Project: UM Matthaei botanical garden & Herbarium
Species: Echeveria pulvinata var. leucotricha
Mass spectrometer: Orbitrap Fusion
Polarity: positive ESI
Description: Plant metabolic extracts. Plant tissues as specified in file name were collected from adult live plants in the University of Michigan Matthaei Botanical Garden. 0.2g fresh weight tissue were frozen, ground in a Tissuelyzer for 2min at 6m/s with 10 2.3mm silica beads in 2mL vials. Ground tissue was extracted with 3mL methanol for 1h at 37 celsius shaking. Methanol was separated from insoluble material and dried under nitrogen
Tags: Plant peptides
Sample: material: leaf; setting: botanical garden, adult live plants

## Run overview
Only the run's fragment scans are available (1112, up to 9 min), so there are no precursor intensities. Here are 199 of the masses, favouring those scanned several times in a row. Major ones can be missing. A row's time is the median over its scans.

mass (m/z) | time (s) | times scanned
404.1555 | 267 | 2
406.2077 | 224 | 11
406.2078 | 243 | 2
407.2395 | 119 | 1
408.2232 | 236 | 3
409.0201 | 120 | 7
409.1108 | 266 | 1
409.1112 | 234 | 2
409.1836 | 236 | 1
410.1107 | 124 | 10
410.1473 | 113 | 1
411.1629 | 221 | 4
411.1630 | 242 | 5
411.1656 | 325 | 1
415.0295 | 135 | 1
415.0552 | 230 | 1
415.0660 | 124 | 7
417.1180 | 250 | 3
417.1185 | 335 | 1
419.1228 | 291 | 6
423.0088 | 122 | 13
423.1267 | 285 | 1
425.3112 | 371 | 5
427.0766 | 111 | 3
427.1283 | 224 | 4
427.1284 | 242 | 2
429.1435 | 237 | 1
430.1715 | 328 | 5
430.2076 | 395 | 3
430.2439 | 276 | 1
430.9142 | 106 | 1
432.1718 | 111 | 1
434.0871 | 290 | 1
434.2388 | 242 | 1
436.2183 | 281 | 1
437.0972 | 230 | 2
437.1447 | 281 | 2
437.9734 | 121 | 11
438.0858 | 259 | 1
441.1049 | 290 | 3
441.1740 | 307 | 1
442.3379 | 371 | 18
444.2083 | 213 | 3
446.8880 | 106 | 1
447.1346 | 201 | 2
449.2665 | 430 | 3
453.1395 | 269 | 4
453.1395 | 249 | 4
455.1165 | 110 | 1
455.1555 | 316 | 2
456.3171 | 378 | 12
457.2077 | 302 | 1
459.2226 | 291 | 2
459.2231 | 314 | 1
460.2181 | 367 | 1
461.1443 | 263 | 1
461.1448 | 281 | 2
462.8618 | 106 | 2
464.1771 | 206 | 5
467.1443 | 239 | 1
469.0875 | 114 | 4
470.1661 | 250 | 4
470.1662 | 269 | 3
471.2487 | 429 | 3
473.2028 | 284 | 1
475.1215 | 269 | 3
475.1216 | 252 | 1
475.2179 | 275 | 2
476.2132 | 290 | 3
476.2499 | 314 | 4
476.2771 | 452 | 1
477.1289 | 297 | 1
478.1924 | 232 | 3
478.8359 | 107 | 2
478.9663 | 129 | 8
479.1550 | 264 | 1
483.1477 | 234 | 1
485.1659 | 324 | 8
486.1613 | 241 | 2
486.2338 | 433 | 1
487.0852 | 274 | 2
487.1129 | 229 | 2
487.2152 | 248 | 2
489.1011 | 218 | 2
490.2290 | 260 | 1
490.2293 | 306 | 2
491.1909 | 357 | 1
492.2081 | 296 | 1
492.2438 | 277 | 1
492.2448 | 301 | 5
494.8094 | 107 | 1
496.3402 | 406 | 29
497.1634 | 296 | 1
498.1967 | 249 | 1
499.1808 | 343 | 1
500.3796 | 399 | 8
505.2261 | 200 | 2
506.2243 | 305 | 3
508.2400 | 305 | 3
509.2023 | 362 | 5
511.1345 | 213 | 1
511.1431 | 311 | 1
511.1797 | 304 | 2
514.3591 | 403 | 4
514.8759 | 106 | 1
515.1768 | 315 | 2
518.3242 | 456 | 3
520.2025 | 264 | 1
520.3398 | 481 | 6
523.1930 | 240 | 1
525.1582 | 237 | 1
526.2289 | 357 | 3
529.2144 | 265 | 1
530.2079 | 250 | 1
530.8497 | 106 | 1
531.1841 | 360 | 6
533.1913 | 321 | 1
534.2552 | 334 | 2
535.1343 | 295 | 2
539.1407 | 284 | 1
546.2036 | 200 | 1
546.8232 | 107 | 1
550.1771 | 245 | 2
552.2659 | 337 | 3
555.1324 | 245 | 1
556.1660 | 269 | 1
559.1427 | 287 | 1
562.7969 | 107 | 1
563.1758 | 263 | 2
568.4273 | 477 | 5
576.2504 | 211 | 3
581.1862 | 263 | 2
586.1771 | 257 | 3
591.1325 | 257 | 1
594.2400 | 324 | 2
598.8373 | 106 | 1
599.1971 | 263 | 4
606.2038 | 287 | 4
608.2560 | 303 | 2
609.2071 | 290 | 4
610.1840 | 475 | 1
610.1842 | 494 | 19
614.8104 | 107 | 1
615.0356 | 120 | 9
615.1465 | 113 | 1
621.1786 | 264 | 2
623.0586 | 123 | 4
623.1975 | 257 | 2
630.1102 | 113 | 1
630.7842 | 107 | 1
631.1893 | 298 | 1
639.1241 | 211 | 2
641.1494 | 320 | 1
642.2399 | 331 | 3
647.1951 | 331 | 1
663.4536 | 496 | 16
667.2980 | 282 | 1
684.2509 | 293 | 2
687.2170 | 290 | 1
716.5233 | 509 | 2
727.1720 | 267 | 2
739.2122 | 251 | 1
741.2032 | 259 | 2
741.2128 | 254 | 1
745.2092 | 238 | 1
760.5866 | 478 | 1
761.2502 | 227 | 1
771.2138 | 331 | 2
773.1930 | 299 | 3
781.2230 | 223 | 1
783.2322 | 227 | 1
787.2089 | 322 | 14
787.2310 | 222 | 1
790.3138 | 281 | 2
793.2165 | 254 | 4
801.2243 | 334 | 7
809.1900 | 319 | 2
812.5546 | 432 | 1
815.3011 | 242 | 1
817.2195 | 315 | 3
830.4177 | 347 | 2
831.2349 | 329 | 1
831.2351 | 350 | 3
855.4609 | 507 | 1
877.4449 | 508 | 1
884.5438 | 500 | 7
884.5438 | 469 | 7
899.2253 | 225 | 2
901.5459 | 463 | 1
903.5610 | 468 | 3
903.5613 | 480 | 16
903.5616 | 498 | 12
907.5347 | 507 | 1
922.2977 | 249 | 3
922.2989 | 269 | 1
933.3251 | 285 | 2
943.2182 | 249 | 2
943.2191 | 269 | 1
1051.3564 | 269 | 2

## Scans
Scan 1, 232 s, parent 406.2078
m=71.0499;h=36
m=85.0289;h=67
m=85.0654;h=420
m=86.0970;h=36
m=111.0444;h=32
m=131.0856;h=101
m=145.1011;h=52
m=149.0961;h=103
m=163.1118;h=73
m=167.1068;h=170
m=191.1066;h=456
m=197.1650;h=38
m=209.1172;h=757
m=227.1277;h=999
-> Level 2: 12:4+3O fatty acyl hexoside | C18H28O9 | [M+NH4]+ | O=C(O)CC1CCC(=O)C1CC=CCCOC1OC(CO)C(O)C(O)C1O No standard was run, so an isomer is possible. Compound class: Fatty Acyls.
Annotated peaks: m/z 71.0499 C4H7O+; m/z 85.0289 C4H5O2+; m/z 85.0654 C5H9O+; m/z 111.0444 C6H7O2+; m/z 131.0856 C10H11+; m/z 145.1011 C11H13+; m/z 149.0961 C10H13O+; m/z 163.1118 C11H15O+; m/z 167.1068 C10H15O2+; m/z 191.1066 C12H15O2+; m/z 209.1172 C12H17O3+ (C6H15NO6 lost); m/z 227.1277 C12H19O4+ (C6H13NO5 lost)

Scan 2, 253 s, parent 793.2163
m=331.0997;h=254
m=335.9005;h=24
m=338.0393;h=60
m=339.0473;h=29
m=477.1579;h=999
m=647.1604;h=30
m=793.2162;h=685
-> Typhaneoside, COc1cc(-c2oc3cc(O)cc(O)c3c(=O)c2OC2OC(COC3OC(C)C(O)C(O)C3O)C(O)C(O)C2OC2OC(C)C(O)C(O)C2O)ccc1O or a close isomer (C34H42O20, [M+Na]+). (p = 1.00). Class: Flavonoids.
Annotated peaks: m/z 331.0997 C12H20NaO9+; m/z 477.1579 C18H30NaO13+; m/z 793.2162 C34H42NaO20+ (precursor)

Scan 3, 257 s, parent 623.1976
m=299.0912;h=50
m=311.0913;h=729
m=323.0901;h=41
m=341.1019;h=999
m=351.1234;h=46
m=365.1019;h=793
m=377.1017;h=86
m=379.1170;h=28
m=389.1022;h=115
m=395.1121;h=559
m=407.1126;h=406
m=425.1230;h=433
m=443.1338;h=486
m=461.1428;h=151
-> [M+H]+ of C29H34O15; a weak lead is COc1ccc(-c2cc(=O)c3c(O)c(C4OC(CO)C(O)C(O)C4OC4OC(CO)C(O)C(O)C4O)c(OC)cc3o2)cc1 or something close to it. (p = 0.53).
Annotated peaks: m/z 299.0912 C17H15O5+; m/z 311.0913 C18H15O5+; m/z 341.1019 C19H17O6+; m/z 351.1234 C21H19O5+; m/z 365.1019 C21H17O6+; m/z 425.1230 C23H21O8+ (C6H14O7 lost); m/z 443.1338 C23H23O9+ (C6H12O6 lost)

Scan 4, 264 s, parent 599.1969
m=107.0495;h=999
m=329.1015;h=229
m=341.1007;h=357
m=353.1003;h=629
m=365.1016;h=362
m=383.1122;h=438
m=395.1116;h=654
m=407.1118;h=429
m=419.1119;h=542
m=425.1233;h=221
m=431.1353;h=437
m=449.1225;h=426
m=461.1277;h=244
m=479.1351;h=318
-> [M+H]+ of C27H34O15, probably Phloretin + C-Hex, C-Hex, O=C(CCc1ccc(O)cc1)c1c(O)c(C2OC(CO)C(O)C(O)C2O)c(O)c(C2OC(CO)C(O)C(O)C2O)c1O.

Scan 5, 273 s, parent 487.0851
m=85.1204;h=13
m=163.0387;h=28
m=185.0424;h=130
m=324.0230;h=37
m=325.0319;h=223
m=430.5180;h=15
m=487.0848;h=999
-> Hyperoside, O=c1c(OC2OC(CO)C(O)C(O)C2O)c(-c2ccc(O)c(O)c2)oc2cc(O)cc(O)c12 or a close isomer (C21H20O12, [M+Na]+). (p = 0.94). Class: Flavonoids.
Annotated peaks: m/z 163.0387 C9H7O3+; m/z 185.0424 C6H10NaO5+; m/z 325.0319 C15H10NaO7+ (C6H10O5 lost); m/z 487.0848 C21H20NaO12+ (precursor)
Candidates for C21H20O12 [M+Na]+, with the chance of each: Hyperoside, O=c1c(OC2OC(CO)C(O)C(O)C2O)c(-c2ccc(O)c(O)c2)oc2cc(O)cc(O)c12, p=0.30; Isoquercitroside, O=c1c(OC2OC(C(O)CO)C(O)C2O)c(-c2ccc(O)c(O)c2)oc2cc(O)cc(O)c12, p=0.09; O=c1c(OC2OC(CO)C(O)C(O)C2O)c(-c2cc(O)cc(O)c2)oc2cc(O)cc(O)c12, p=0.03; none of these, p=0.58

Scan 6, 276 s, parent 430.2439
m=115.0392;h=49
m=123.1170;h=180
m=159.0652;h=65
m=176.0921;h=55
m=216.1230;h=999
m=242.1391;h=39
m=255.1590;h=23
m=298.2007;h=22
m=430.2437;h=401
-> [M+H]+ of C21H35NO8, probably COC(=O)CCC(=O)OCCN1C(C)(C)CC(OC(=O)CCC(=O)OC)CC1(C)C. (p = 0.76). Class: Carboxylic acids and derivatives.
Annotated peaks: m/z 115.0392 C5H7O3+; m/z 123.1170 C9H15+; m/z 159.0652 C7H11O4+; m/z 176.0921 C7H14NO4+; m/z 216.1230 C10H18NO4+; m/z 430.2437 C21H36NO8+ (precursor)
Candidates for C21H35NO8 [M+H]+, with the chance of each: COC(=O)CCC(=O)OCCN1C(C)(C)CC(OC(=O)CCC(=O)OC)CC1(C)C, p=0.76; none of these, p=0.24

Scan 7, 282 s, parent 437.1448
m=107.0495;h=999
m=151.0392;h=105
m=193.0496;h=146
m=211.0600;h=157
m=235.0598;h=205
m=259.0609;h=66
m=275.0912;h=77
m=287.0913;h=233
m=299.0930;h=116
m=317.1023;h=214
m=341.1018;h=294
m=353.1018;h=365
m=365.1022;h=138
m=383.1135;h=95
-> Likely Nothofagin, O=C(CCc1ccc(O)cc1)c1c(O)cc(O)c(C2OC(CO)C(O)C(O)C2O)c1O or a close isomer (C21H24O10, [M+H]+). (p = 0.74). Class: Linear 1,3-diarylpropanoids.
Annotated peaks: m/z 107.0495 C7H7O+; m/z 151.0392 C8H7O3+; m/z 193.0496 C10H9O4+; m/z 211.0600 C10H11O5+; m/z 235.0598 C12H11O5+; m/z 259.0609 C14H11O5+ (C7H14O5 lost); m/z 275.0912 C15H15O5+ (C6H10O5 lost); m/z 287.0913 C16H15O5+ (C5H10O5 lost); m/z 299.0930 C17H15O5+ (C4H10O5 lost); m/z 317.1023 C17H17O6+ (C4H8O4 lost); m/z 341.1018 C19H17O6+; m/z 353.1018 C20H17O6+; m/z 365.1022 C21H17O6+; m/z 383.1135 C21H19O7+ (3 H2O lost)
Candidates for C21H24O10 [M+H]+, with the chance of each: Nothofagin, O=C(CCc1ccc(O)cc1)c1c(O)cc(O)c(C2OC(CO)C(O)C(O)C2O)c1O, p=0.47; Phloridzin, O=C(CCc1ccc(O)cc1)c1c(O)cc(O)cc1OC1OC(CO)C(O)C(O)C1O, p=0.03; none of these, p=0.50

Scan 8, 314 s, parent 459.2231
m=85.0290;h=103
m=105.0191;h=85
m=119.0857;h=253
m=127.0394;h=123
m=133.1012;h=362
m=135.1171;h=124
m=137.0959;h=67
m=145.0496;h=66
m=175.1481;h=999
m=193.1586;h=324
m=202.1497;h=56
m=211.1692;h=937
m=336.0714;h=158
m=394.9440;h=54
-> [M+H]+ of C22H34O10; a weak lead is CC1=CC(=O)CC(C)(C)C1CCC(C)OC1OC(COC(=O)CC(=O)O)C(O)C(O)C1O or something close to it. (p = 0.65). Class: Fatty Acyls.
Annotated peaks: m/z 85.0290 C4H5O2+; m/z 105.0191 C3H5O4+; m/z 119.0857 C9H11+; m/z 127.0394 C6H7O3+; m/z 133.1012 C10H13+; m/z 135.1171 C10H15+; m/z 137.0959 C9H13O+; m/z 145.0496 C6H9O4+; m/z 175.1481 C13H19+; m/z 193.1586 C13H21O+; m/z 211.1692 C13H23O2+

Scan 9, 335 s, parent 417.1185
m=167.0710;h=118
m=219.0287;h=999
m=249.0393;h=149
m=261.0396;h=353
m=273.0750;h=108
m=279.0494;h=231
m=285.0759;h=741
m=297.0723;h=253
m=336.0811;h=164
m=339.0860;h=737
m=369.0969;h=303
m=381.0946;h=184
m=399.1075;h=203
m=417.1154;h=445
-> Likely Hemiphloin, O=C1CC(c2ccc(O)cc2)Oc2cc(O)c(C3OC(CO)C(O)C(O)C3O)c(O)c21 or a close isomer (C21H22O10, [M+H-H2O]+). (p = 0.76). Class: Flavonoids.
Annotated peaks: m/z 167.0710 C9H11O3+; m/z 219.0287 C11H7O5+ (C10H14O4 lost); m/z 249.0393 C12H9O6+ (C9H12O3 lost); m/z 261.0396 C13H9O6+ (C8H12O3 lost); m/z 285.0759 C16H13O5+ (C5H8O4 lost); m/z 369.0969 C20H17O7+ (CH4O2 lost); m/z 399.1075 C21H19O8+ (H2O lost); m/z 417.1154 C21H21O9+ (precursor)

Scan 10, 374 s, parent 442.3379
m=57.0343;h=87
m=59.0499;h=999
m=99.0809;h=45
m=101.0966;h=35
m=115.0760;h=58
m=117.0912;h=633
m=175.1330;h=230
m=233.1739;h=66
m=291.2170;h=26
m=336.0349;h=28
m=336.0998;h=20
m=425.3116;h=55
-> [M+NH4]+ of C21H44O8, probably PPG (7), CC(O)COC(C)COC(C)COC(C)COC(C)COC(C)COC(C)CO. (p = 0.86). Class: Organooxygen compounds.
Annotated peaks: m/z 57.0343 C3H5O+; m/z 59.0499 C3H7O+; m/z 99.0809 C6H11O+; m/z 115.0760 C6H11O2+; m/z 117.0912 C6H13O2+; m/z 175.1330 C9H19O3+; m/z 425.3116 C21H45O8+ (NH3 lost)
Candidates for C21H44O8 [M+NH4]+, with the chance of each: PPG (7), CC(O)COC(C)COC(C)COC(C)COC(C)COC(C)COC(C)CO, p=0.86; CC(O)COCC(C)OCC(C)OCC(C)OCC(C)OCC(C)OCC(C)O, p=0.03; none of these, p=0.11

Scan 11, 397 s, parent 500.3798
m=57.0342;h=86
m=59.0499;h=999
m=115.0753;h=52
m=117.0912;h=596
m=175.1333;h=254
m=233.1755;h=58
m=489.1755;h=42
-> [M+NH4]+ of C24H50O9, probably PPG (8), CC(O)COC(C)COC(C)COC(C)COC(C)COC(C)COC(C)COC(C)CO. (p = 0.72). Class: Organooxygen compounds.
Annotated peaks: m/z 57.0342 C3H5O+; m/z 59.0499 C3H7O+; m/z 115.0753 C6H11O2+; m/z 117.0912 C6H13O2+; m/z 175.1333 C9H19O3+; m/z 233.1755 C12H25O4+
Candidates for C24H50O9 [M+NH4]+, with the chance of each: PPG (8), CC(O)COC(C)COC(C)COC(C)COC(C)COC(C)COC(C)COC(C)CO, p=0.72; CC(O)COC(C)COC(C)COC(C)COCC(C)OCC(C)OCC(C)OCC(C)O, p=0.06; none of these, p=0.22

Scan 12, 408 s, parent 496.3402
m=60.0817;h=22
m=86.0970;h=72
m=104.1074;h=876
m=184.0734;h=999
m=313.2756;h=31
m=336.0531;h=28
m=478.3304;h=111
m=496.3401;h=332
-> Level 3: LPC 16:0 | C24H50NO7P | [M+H]+. The spectrum gives chain length, not branching or attachment site.
Annotated peaks: m/z 86.0970 C5H12N+; m/z 104.1074 C5H14NO+; m/z 184.0734 C5H15NO4P+; m/z 478.3304 C24H49NO6P+ (H2O lost); m/z 496.3401 C24H51NO7P+ (precursor)

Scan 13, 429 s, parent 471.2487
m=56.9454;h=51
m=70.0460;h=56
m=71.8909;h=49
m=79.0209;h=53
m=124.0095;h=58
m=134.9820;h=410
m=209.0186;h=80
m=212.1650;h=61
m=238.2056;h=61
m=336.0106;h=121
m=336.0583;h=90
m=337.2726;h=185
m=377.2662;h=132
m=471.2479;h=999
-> [M+Na]+ of C22H41O7P; a weak lead is CCCCCC=CCC=CCCCCCCCC(=O)OCC(O)COP(=O)(O)OC or something close to it. (p = 0.52). Class: Glycerophospholipids. A better scan would help confirm this.
Annotated peaks: m/z 134.9820 CH5NaO4P+; m/z 209.0186 C4H11NaO6P+; m/z 337.2726 C19H38NaO3+ (C3H3O4P lost); m/z 377.2662 C21H38NaO4+ (CH3O3P lost); m/z 471.2479 C22H41NaO7P+ (precursor)
Candidates for C22H41O7P [M+Na]+, with the chance of each: CCCCCC=CCC=CCCCCCCCC(=O)OCC(O)COP(=O)(O)OC, p=0.35; CCCCCC=CCC=CCCCCCCCC(=O)OC(CO)COP(=O)(O)OC (in silico), p=0.05; none of these, p=0.60

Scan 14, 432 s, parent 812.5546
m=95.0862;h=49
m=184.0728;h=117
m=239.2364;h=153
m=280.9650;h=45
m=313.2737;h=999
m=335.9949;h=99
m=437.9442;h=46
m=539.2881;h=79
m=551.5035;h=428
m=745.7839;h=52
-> Fragments are those of a sulfoquinovosyldiacylglycerol. Mass fits SQDG 16:0_16:0, C41H78O12S, as [M+NH4]+. Branching and the place of the chain on the backbone are not determined.
Annotated peaks: m/z 95.0862 C7H11+; m/z 313.2737 C19H37O3+; m/z 539.2881 C25H47O10S+; m/z 551.5035 C35H67O4+

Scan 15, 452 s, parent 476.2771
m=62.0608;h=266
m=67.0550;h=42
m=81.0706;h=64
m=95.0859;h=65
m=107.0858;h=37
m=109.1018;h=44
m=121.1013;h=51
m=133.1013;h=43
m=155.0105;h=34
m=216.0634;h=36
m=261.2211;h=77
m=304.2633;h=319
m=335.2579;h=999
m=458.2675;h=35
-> [M+H]+ of LPE 18:3, C23H42NO7P (rule-based lipid annotation).
Annotated peaks: m/z 62.0608 C2H8NO+; m/z 67.0550 C5H7+; m/z 81.0706 C6H9+; m/z 95.0859 C7H11+; m/z 109.1018 C8H13+; m/z 121.1013 C9H13+; m/z 133.1013 C10H13+; m/z 261.2211 C18H29O+; m/z 304.2633 C20H34NO+ (C3H9O6P lost); m/z 335.2579 C21H35O3+ (C2H8NO4P lost)

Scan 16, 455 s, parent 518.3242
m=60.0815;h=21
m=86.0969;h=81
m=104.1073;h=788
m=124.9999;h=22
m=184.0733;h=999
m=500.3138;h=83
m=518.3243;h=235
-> LPC 18:3, C26H48NO7P, [M+H]+; lysophosphatidylcholine by its class-specific fragments. Double-bond position and branching are not determined.
Annotated peaks: m/z 86.0969 C5H12N+; m/z 104.1073 C5H14NO+; m/z 184.0733 C5H15NO4P+; m/z 500.3138 C26H47NO6P+ (H2O lost); m/z 518.3243 C26H49NO7P+ (precursor)

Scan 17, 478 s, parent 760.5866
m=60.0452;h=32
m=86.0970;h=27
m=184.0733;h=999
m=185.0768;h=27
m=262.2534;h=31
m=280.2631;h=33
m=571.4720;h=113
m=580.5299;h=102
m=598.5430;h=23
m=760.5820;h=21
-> Lipid: PC 34:1 (C42H82NO8P, [M+H]+).
Annotated peaks: m/z 184.0733 C5H15NO4P+; m/z 580.5299 C36H70NO4+ (C6H13O4P lost); m/z 760.5820 C42H83NO8P+ (precursor)

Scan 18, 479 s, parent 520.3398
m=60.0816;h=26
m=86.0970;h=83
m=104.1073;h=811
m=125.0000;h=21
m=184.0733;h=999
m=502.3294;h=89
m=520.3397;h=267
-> lysophosphatidylcholine; LPC 18:2; C26H50NO7P; [M+H]+. The chain is known only by its carbons and double bonds.
Annotated peaks: m/z 86.0970 C5H12N+; m/z 104.1073 C5H14NO+; m/z 184.0733 C5H15NO4P+; m/z 502.3294 C26H49NO6P+ (H2O lost); m/z 520.3397 C26H51NO7P+ (precursor)

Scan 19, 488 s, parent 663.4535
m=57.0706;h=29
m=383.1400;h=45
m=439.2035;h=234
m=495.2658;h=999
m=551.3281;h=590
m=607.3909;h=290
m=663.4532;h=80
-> Neutral formula C42H63O4P ([M+H]+); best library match Tris(2,4-di-tert-butylphenyl)phosphate, SMILES CC(C)(C)c1ccc(OP(=O)(Oc2ccc(C(C)(C)C)cc2C(C)(C)C)Oc2ccc(C(C)(C)C)cc2C(C)(C)C)c(C(C)(C)C)c1. Belongs to Organic acids and derivatives / Organic phosphoric acids and derivatives.
Annotated peaks: m/z 439.2035 C26H32O4P+; m/z 495.2658 C30H40O4P+ (C12H24 lost); m/z 551.3281 C34H48O4P+ (C8H16 lost); m/z 607.3909 C38H56O4P+ (C4H8 lost); m/z 663.4532 C42H64O4P+ (precursor)

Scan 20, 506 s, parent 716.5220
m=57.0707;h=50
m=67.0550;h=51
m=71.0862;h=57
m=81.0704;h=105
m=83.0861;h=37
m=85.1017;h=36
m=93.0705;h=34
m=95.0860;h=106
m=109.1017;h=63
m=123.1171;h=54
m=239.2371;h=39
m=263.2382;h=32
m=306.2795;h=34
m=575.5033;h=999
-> Fragments are those of a phosphatidylethanolamine. Mass fits PE 34:2, C39H74NO8P, as [M+H]+.
Annotated peaks: m/z 57.0707 C4H9+; m/z 67.0550 C5H7+; m/z 71.0862 C5H11+; m/z 81.0704 C6H9+; m/z 95.0860 C7H11+; m/z 109.1017 C8H13+; m/z 123.1171 C9H15+; m/z 575.5033 C37H67O4+ (C2H8NO4P lost)

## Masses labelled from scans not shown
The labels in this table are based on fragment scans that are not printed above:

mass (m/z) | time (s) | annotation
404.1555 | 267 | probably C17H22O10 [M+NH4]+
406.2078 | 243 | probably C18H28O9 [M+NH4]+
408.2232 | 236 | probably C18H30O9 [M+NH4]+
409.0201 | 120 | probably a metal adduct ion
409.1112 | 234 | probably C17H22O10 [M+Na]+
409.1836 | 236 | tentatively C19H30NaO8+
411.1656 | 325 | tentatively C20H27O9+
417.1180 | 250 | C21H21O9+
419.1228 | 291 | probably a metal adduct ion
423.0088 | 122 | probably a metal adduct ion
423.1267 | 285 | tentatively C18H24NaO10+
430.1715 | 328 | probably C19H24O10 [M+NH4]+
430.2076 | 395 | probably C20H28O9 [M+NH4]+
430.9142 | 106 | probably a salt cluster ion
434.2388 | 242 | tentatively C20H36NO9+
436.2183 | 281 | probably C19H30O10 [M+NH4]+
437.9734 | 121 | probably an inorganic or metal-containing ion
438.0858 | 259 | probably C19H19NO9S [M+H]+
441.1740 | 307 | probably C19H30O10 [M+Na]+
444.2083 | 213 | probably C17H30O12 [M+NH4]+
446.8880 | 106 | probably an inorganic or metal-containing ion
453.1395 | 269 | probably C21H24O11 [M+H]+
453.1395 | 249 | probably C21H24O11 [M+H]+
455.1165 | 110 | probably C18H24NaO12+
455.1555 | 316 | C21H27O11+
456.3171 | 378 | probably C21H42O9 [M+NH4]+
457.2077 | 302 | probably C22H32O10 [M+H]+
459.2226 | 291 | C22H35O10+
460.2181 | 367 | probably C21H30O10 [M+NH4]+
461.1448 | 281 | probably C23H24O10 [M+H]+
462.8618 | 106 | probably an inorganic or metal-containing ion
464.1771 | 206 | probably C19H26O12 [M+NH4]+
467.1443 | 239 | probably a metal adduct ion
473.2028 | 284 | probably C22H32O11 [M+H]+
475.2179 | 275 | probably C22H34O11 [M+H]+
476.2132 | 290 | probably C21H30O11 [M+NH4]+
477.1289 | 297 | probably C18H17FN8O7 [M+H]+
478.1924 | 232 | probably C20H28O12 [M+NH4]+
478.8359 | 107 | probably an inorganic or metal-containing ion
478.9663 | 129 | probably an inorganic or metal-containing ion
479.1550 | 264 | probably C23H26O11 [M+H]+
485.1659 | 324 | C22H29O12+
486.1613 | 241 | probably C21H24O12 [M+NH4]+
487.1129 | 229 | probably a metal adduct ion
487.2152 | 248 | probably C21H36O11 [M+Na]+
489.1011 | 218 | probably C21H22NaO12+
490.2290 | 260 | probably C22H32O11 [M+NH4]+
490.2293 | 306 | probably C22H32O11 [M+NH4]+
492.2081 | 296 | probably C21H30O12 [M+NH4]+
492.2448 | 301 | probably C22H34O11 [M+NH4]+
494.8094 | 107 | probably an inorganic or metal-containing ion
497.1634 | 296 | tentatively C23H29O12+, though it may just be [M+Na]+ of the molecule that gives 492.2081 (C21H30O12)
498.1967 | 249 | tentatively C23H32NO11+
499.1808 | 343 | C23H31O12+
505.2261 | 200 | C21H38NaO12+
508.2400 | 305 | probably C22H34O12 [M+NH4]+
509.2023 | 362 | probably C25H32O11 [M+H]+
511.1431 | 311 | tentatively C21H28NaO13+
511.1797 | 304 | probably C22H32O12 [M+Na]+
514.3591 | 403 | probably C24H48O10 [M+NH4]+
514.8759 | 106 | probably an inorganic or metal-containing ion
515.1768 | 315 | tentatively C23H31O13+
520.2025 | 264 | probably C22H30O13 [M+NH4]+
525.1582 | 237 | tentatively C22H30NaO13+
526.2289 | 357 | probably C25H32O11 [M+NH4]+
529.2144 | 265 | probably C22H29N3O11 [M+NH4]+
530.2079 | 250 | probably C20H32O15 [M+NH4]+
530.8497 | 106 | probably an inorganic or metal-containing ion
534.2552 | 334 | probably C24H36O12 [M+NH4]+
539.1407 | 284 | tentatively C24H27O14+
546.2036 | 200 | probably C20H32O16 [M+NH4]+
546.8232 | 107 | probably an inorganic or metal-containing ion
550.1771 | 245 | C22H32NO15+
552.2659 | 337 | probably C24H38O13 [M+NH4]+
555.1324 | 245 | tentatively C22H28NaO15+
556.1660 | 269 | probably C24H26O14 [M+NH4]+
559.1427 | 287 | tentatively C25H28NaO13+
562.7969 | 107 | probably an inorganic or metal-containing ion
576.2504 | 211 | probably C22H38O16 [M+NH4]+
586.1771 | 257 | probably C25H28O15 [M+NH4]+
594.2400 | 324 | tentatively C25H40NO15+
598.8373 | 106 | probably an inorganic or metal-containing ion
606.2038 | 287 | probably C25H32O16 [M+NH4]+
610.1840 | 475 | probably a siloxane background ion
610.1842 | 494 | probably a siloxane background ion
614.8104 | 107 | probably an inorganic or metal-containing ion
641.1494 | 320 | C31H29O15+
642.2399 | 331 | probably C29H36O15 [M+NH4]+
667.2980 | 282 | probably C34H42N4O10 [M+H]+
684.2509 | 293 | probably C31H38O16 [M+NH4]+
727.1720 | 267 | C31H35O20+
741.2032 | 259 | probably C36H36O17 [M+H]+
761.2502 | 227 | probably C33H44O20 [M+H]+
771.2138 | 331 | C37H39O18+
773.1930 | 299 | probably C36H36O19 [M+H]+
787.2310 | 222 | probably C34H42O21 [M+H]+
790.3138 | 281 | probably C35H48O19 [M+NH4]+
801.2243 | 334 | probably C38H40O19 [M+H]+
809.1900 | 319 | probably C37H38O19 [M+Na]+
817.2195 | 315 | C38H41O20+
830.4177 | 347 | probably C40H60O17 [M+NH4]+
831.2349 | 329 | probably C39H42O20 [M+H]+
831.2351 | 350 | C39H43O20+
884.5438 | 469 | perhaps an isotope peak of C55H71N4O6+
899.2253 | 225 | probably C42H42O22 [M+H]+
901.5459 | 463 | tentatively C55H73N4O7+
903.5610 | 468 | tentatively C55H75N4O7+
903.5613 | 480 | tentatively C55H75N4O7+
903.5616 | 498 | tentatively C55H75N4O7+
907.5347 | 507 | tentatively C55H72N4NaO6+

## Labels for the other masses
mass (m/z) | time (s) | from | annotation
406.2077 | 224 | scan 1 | putatively 12:4+3O fatty acyl hexoside or an isomer, C18H28O9 [M+NH4]+
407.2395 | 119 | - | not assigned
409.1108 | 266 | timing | probably [M+Na]+ of the molecule that gives 404.1555 (C17H22O10)
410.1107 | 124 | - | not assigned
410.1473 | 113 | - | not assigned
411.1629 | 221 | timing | probably [M+Na]+ of the molecule that gives 406.2077 (putatively 12:4+3O fatty acyl hexoside or an isomer)
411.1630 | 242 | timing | probably [M+Na]+ of the molecule that gives 406.2078 (C18H28O9)
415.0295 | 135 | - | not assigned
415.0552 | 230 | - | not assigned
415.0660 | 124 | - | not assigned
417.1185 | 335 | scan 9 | likely Hemiphloin or an isomer, C21H22O10 [M+H-H2O]+
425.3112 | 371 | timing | probably [M+H]+ of the molecule that gives 442.3379 (likely PPG (7)), usually a lab contaminant
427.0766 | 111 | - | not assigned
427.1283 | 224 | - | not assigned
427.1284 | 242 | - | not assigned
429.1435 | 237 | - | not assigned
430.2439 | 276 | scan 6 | likely COC(=O)CCC(=O)OCCN1C(C)(C)CC(OC(=O)CCC(=O)OC)CC1(C)C, C21H35NO8 [M+H]+, usually a lab contaminant
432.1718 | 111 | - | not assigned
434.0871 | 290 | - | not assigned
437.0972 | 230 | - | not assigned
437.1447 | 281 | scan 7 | likely Nothofagin or an isomer, C21H24O10 [M+H]+
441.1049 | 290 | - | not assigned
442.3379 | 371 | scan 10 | likely PPG (7), C21H44O8 [M+NH4]+, usually a lab contaminant
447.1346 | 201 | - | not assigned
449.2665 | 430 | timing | probably [M+H]+ of the molecule that gives 471.2487 (tentatively CCCCCC=CCC=CCCCCCCCC(=O)OCC(O)COP(=O)(O)OC or an isomer)
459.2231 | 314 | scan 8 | tentatively CC1=CC(=O)CC(C)(C)C1CCC(C)OC1OC(COC(=O)CC(=O)O)C(O)C(O)C1O or an isomer, C22H34O10 [M+H]+
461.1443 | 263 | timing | probably [M+H-H2O]+ of the molecule that gives 479.1550 (C23H26O11)
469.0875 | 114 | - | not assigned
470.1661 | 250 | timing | probably [M+NH4]+ of the molecule that gives 453.1395 (C21H24O11)
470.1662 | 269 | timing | probably [M+NH4]+ of the molecule that gives 453.1395 (C21H24O11)
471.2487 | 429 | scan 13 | tentatively CCCCCC=CCC=CCCCCCCCC(=O)OCC(O)COP(=O)(O)OC or an isomer, C22H41O7P [M+Na]+
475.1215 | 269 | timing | probably [M+Na]+ of the molecule that gives 453.1395 (C21H24O11)
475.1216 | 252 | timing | probably [M+Na]+ of the molecule that gives 453.1395 (C21H24O11)
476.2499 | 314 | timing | probably [M+NH4]+ of the molecule that gives 459.2231 (C22H34O10)
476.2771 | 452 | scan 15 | LPE 18:3, C23H42NO7P [M+H]+
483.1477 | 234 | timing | probably [M+Na]+ of the molecule that gives 478.1924 (C20H28O12)
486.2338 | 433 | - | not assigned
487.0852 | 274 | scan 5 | Hyperoside or an isomer, C21H20O12 [M+Na]+
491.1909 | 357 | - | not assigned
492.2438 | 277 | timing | probably [M+NH4]+ of the molecule that gives 475.2179 (C22H34O11)
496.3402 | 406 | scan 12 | LPC 16:0, C24H50NO7P [M+H]+
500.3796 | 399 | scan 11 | likely PPG (8), C24H50O9 [M+NH4]+, usually a lab contaminant
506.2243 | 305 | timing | probably [M+NH4]+ of the molecule that gives 511.1797 (C22H32O12)
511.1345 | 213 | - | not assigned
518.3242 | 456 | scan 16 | LPC 18:3, C26H48NO7P [M+H]+
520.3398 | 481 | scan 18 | LPC 18:2, C26H50NO7P [M+H]+
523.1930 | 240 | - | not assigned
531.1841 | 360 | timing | probably [M+Na]+ of the molecule that gives 509.2023 (C25H32O11)
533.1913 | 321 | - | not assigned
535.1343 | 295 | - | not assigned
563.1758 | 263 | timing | probably [M+H-2H2O]+ of the molecule that gives 599.1971 (likely Phloretin + C-Hex, C-Hex)
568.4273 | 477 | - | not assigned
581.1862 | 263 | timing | probably [M+H-H2O]+ of the molecule that gives 599.1971 (likely Phloretin + C-Hex, C-Hex)
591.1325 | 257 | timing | probably [M+Na]+ of the molecule that gives 586.1771 (C25H28O15)
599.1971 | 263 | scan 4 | likely Phloretin + C-Hex, C-Hex, C27H34O15 [M+H]+
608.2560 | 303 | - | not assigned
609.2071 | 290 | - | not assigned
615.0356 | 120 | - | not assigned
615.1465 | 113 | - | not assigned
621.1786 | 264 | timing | probably [M+Na]+ of the molecule that gives 599.1971 (likely Phloretin + C-Hex, C-Hex)
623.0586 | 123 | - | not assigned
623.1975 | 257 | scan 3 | tentatively COc1ccc(-c2cc(=O)c3c(O)c(C4OC(CO)C(O)C(O)C4OC4OC(CO)C(O)C(O)C4O)c(OC)cc3o2)cc1 or an isomer, C29H34O15 [M+H]+
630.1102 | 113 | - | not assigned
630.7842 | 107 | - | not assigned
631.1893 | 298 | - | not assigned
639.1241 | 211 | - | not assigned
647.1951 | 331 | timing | probably [M+Na]+ of the molecule that gives 642.2399 (C29H36O15)
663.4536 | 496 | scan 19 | putatively Tris(2,4-di-tert-butylphenyl)phosphate, C42H63O4P [M+H]+, usually a lab contaminant
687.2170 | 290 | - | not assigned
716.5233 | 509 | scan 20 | PE 34:2, C39H74NO8P [M+H]+
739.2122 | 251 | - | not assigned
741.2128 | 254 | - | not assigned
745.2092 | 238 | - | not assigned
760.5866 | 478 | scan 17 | PC 34:1, C42H82NO8P [M+H]+
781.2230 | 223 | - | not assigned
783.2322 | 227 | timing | probably [M+Na]+ of the molecule that gives 761.2502 (C33H44O20)
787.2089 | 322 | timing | probably [M+H]+ of the molecule that gives 809.1900 (C37H38O19)
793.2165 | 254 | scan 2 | Typhaneoside or an isomer, C34H42O20 [M+Na]+
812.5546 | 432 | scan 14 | SQDG 16:0_16:0, C41H78O12S [M+NH4]+
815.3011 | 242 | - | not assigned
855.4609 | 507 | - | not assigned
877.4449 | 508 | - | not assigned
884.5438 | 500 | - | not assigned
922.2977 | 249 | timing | probably [2M+NH4]+ of the molecule that gives 453.1395 (C21H24O11)
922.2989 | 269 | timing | probably [2M+NH4]+ of the molecule that gives 453.1395 (C21H24O11)
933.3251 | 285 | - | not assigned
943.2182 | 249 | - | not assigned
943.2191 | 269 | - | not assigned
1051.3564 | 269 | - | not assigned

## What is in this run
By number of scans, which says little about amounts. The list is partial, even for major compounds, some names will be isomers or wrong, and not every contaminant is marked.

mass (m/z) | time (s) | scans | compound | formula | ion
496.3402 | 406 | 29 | LPC 16:0 | C24H50NO7P | [M+H]+
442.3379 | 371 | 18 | likely PPG (7), usually a lab contaminant | C21H44O8 | [M+NH4]+
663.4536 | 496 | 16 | putatively Tris(2,4-di-tert-butylphenyl)phosphate, usually a lab contaminant | C42H63O4P | [M+H]+
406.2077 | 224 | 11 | putatively 12:4+3O fatty acyl hexoside or an isomer | C18H28O9 | [M+NH4]+
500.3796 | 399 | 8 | likely PPG (8), usually a lab contaminant | C24H50O9 | [M+NH4]+
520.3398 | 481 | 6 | LPC 18:2 | C26H50NO7P | [M+H]+
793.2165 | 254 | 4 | Typhaneoside or an isomer | C34H42O20 | [M+Na]+
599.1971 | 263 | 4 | likely Phloretin + C-Hex, C-Hex | C27H34O15 | [M+H]+
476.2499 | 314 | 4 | tentatively CC1=CC(=O)CC(C)(C)C1CCC(C)OC1OC(COC(=O)CC(=O)O)C(O)C(O)C1O or an isomer | C22H34O10 | probably [M+NH4]+
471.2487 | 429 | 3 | tentatively CCCCCC=CCC=CCCCCCCCC(=O)OCC(O)COP(=O)(O)OC or an isomer | C22H41O7P | [M+Na]+
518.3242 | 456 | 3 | LPC 18:3 | C26H48NO7P | [M+H]+
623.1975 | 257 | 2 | tentatively COc1ccc(-c2cc(=O)c3c(O)c(C4OC(CO)C(O)C(O)C4OC4OC(CO)C(O)C(O)C4O)c(OC)cc3o2)cc1 or an isomer | C29H34O15 | [M+H]+
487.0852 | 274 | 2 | Hyperoside or an isomer | C21H20O12 | [M+Na]+
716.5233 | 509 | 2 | PE 34:2 | C39H74NO8P | [M+H]+
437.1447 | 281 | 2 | likely Nothofagin or an isomer | C21H24O10 | [M+H]+
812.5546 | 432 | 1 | SQDG 16:0_16:0 | C41H78O12S | [M+NH4]+
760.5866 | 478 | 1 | PC 34:1 | C42H82NO8P | [M+H]+
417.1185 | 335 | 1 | likely Hemiphloin or an isomer | C21H22O10 | [M+H-H2O]+
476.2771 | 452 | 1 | LPE 18:3 | C23H42NO7P | [M+H]+
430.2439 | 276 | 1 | likely COC(=O)CCC(=O)OCCN1C(C)(C)CC(OC(=O)CCC(=O)OC)CC1(C)C, usually a lab contaminant | C21H35NO8 | [M+H]+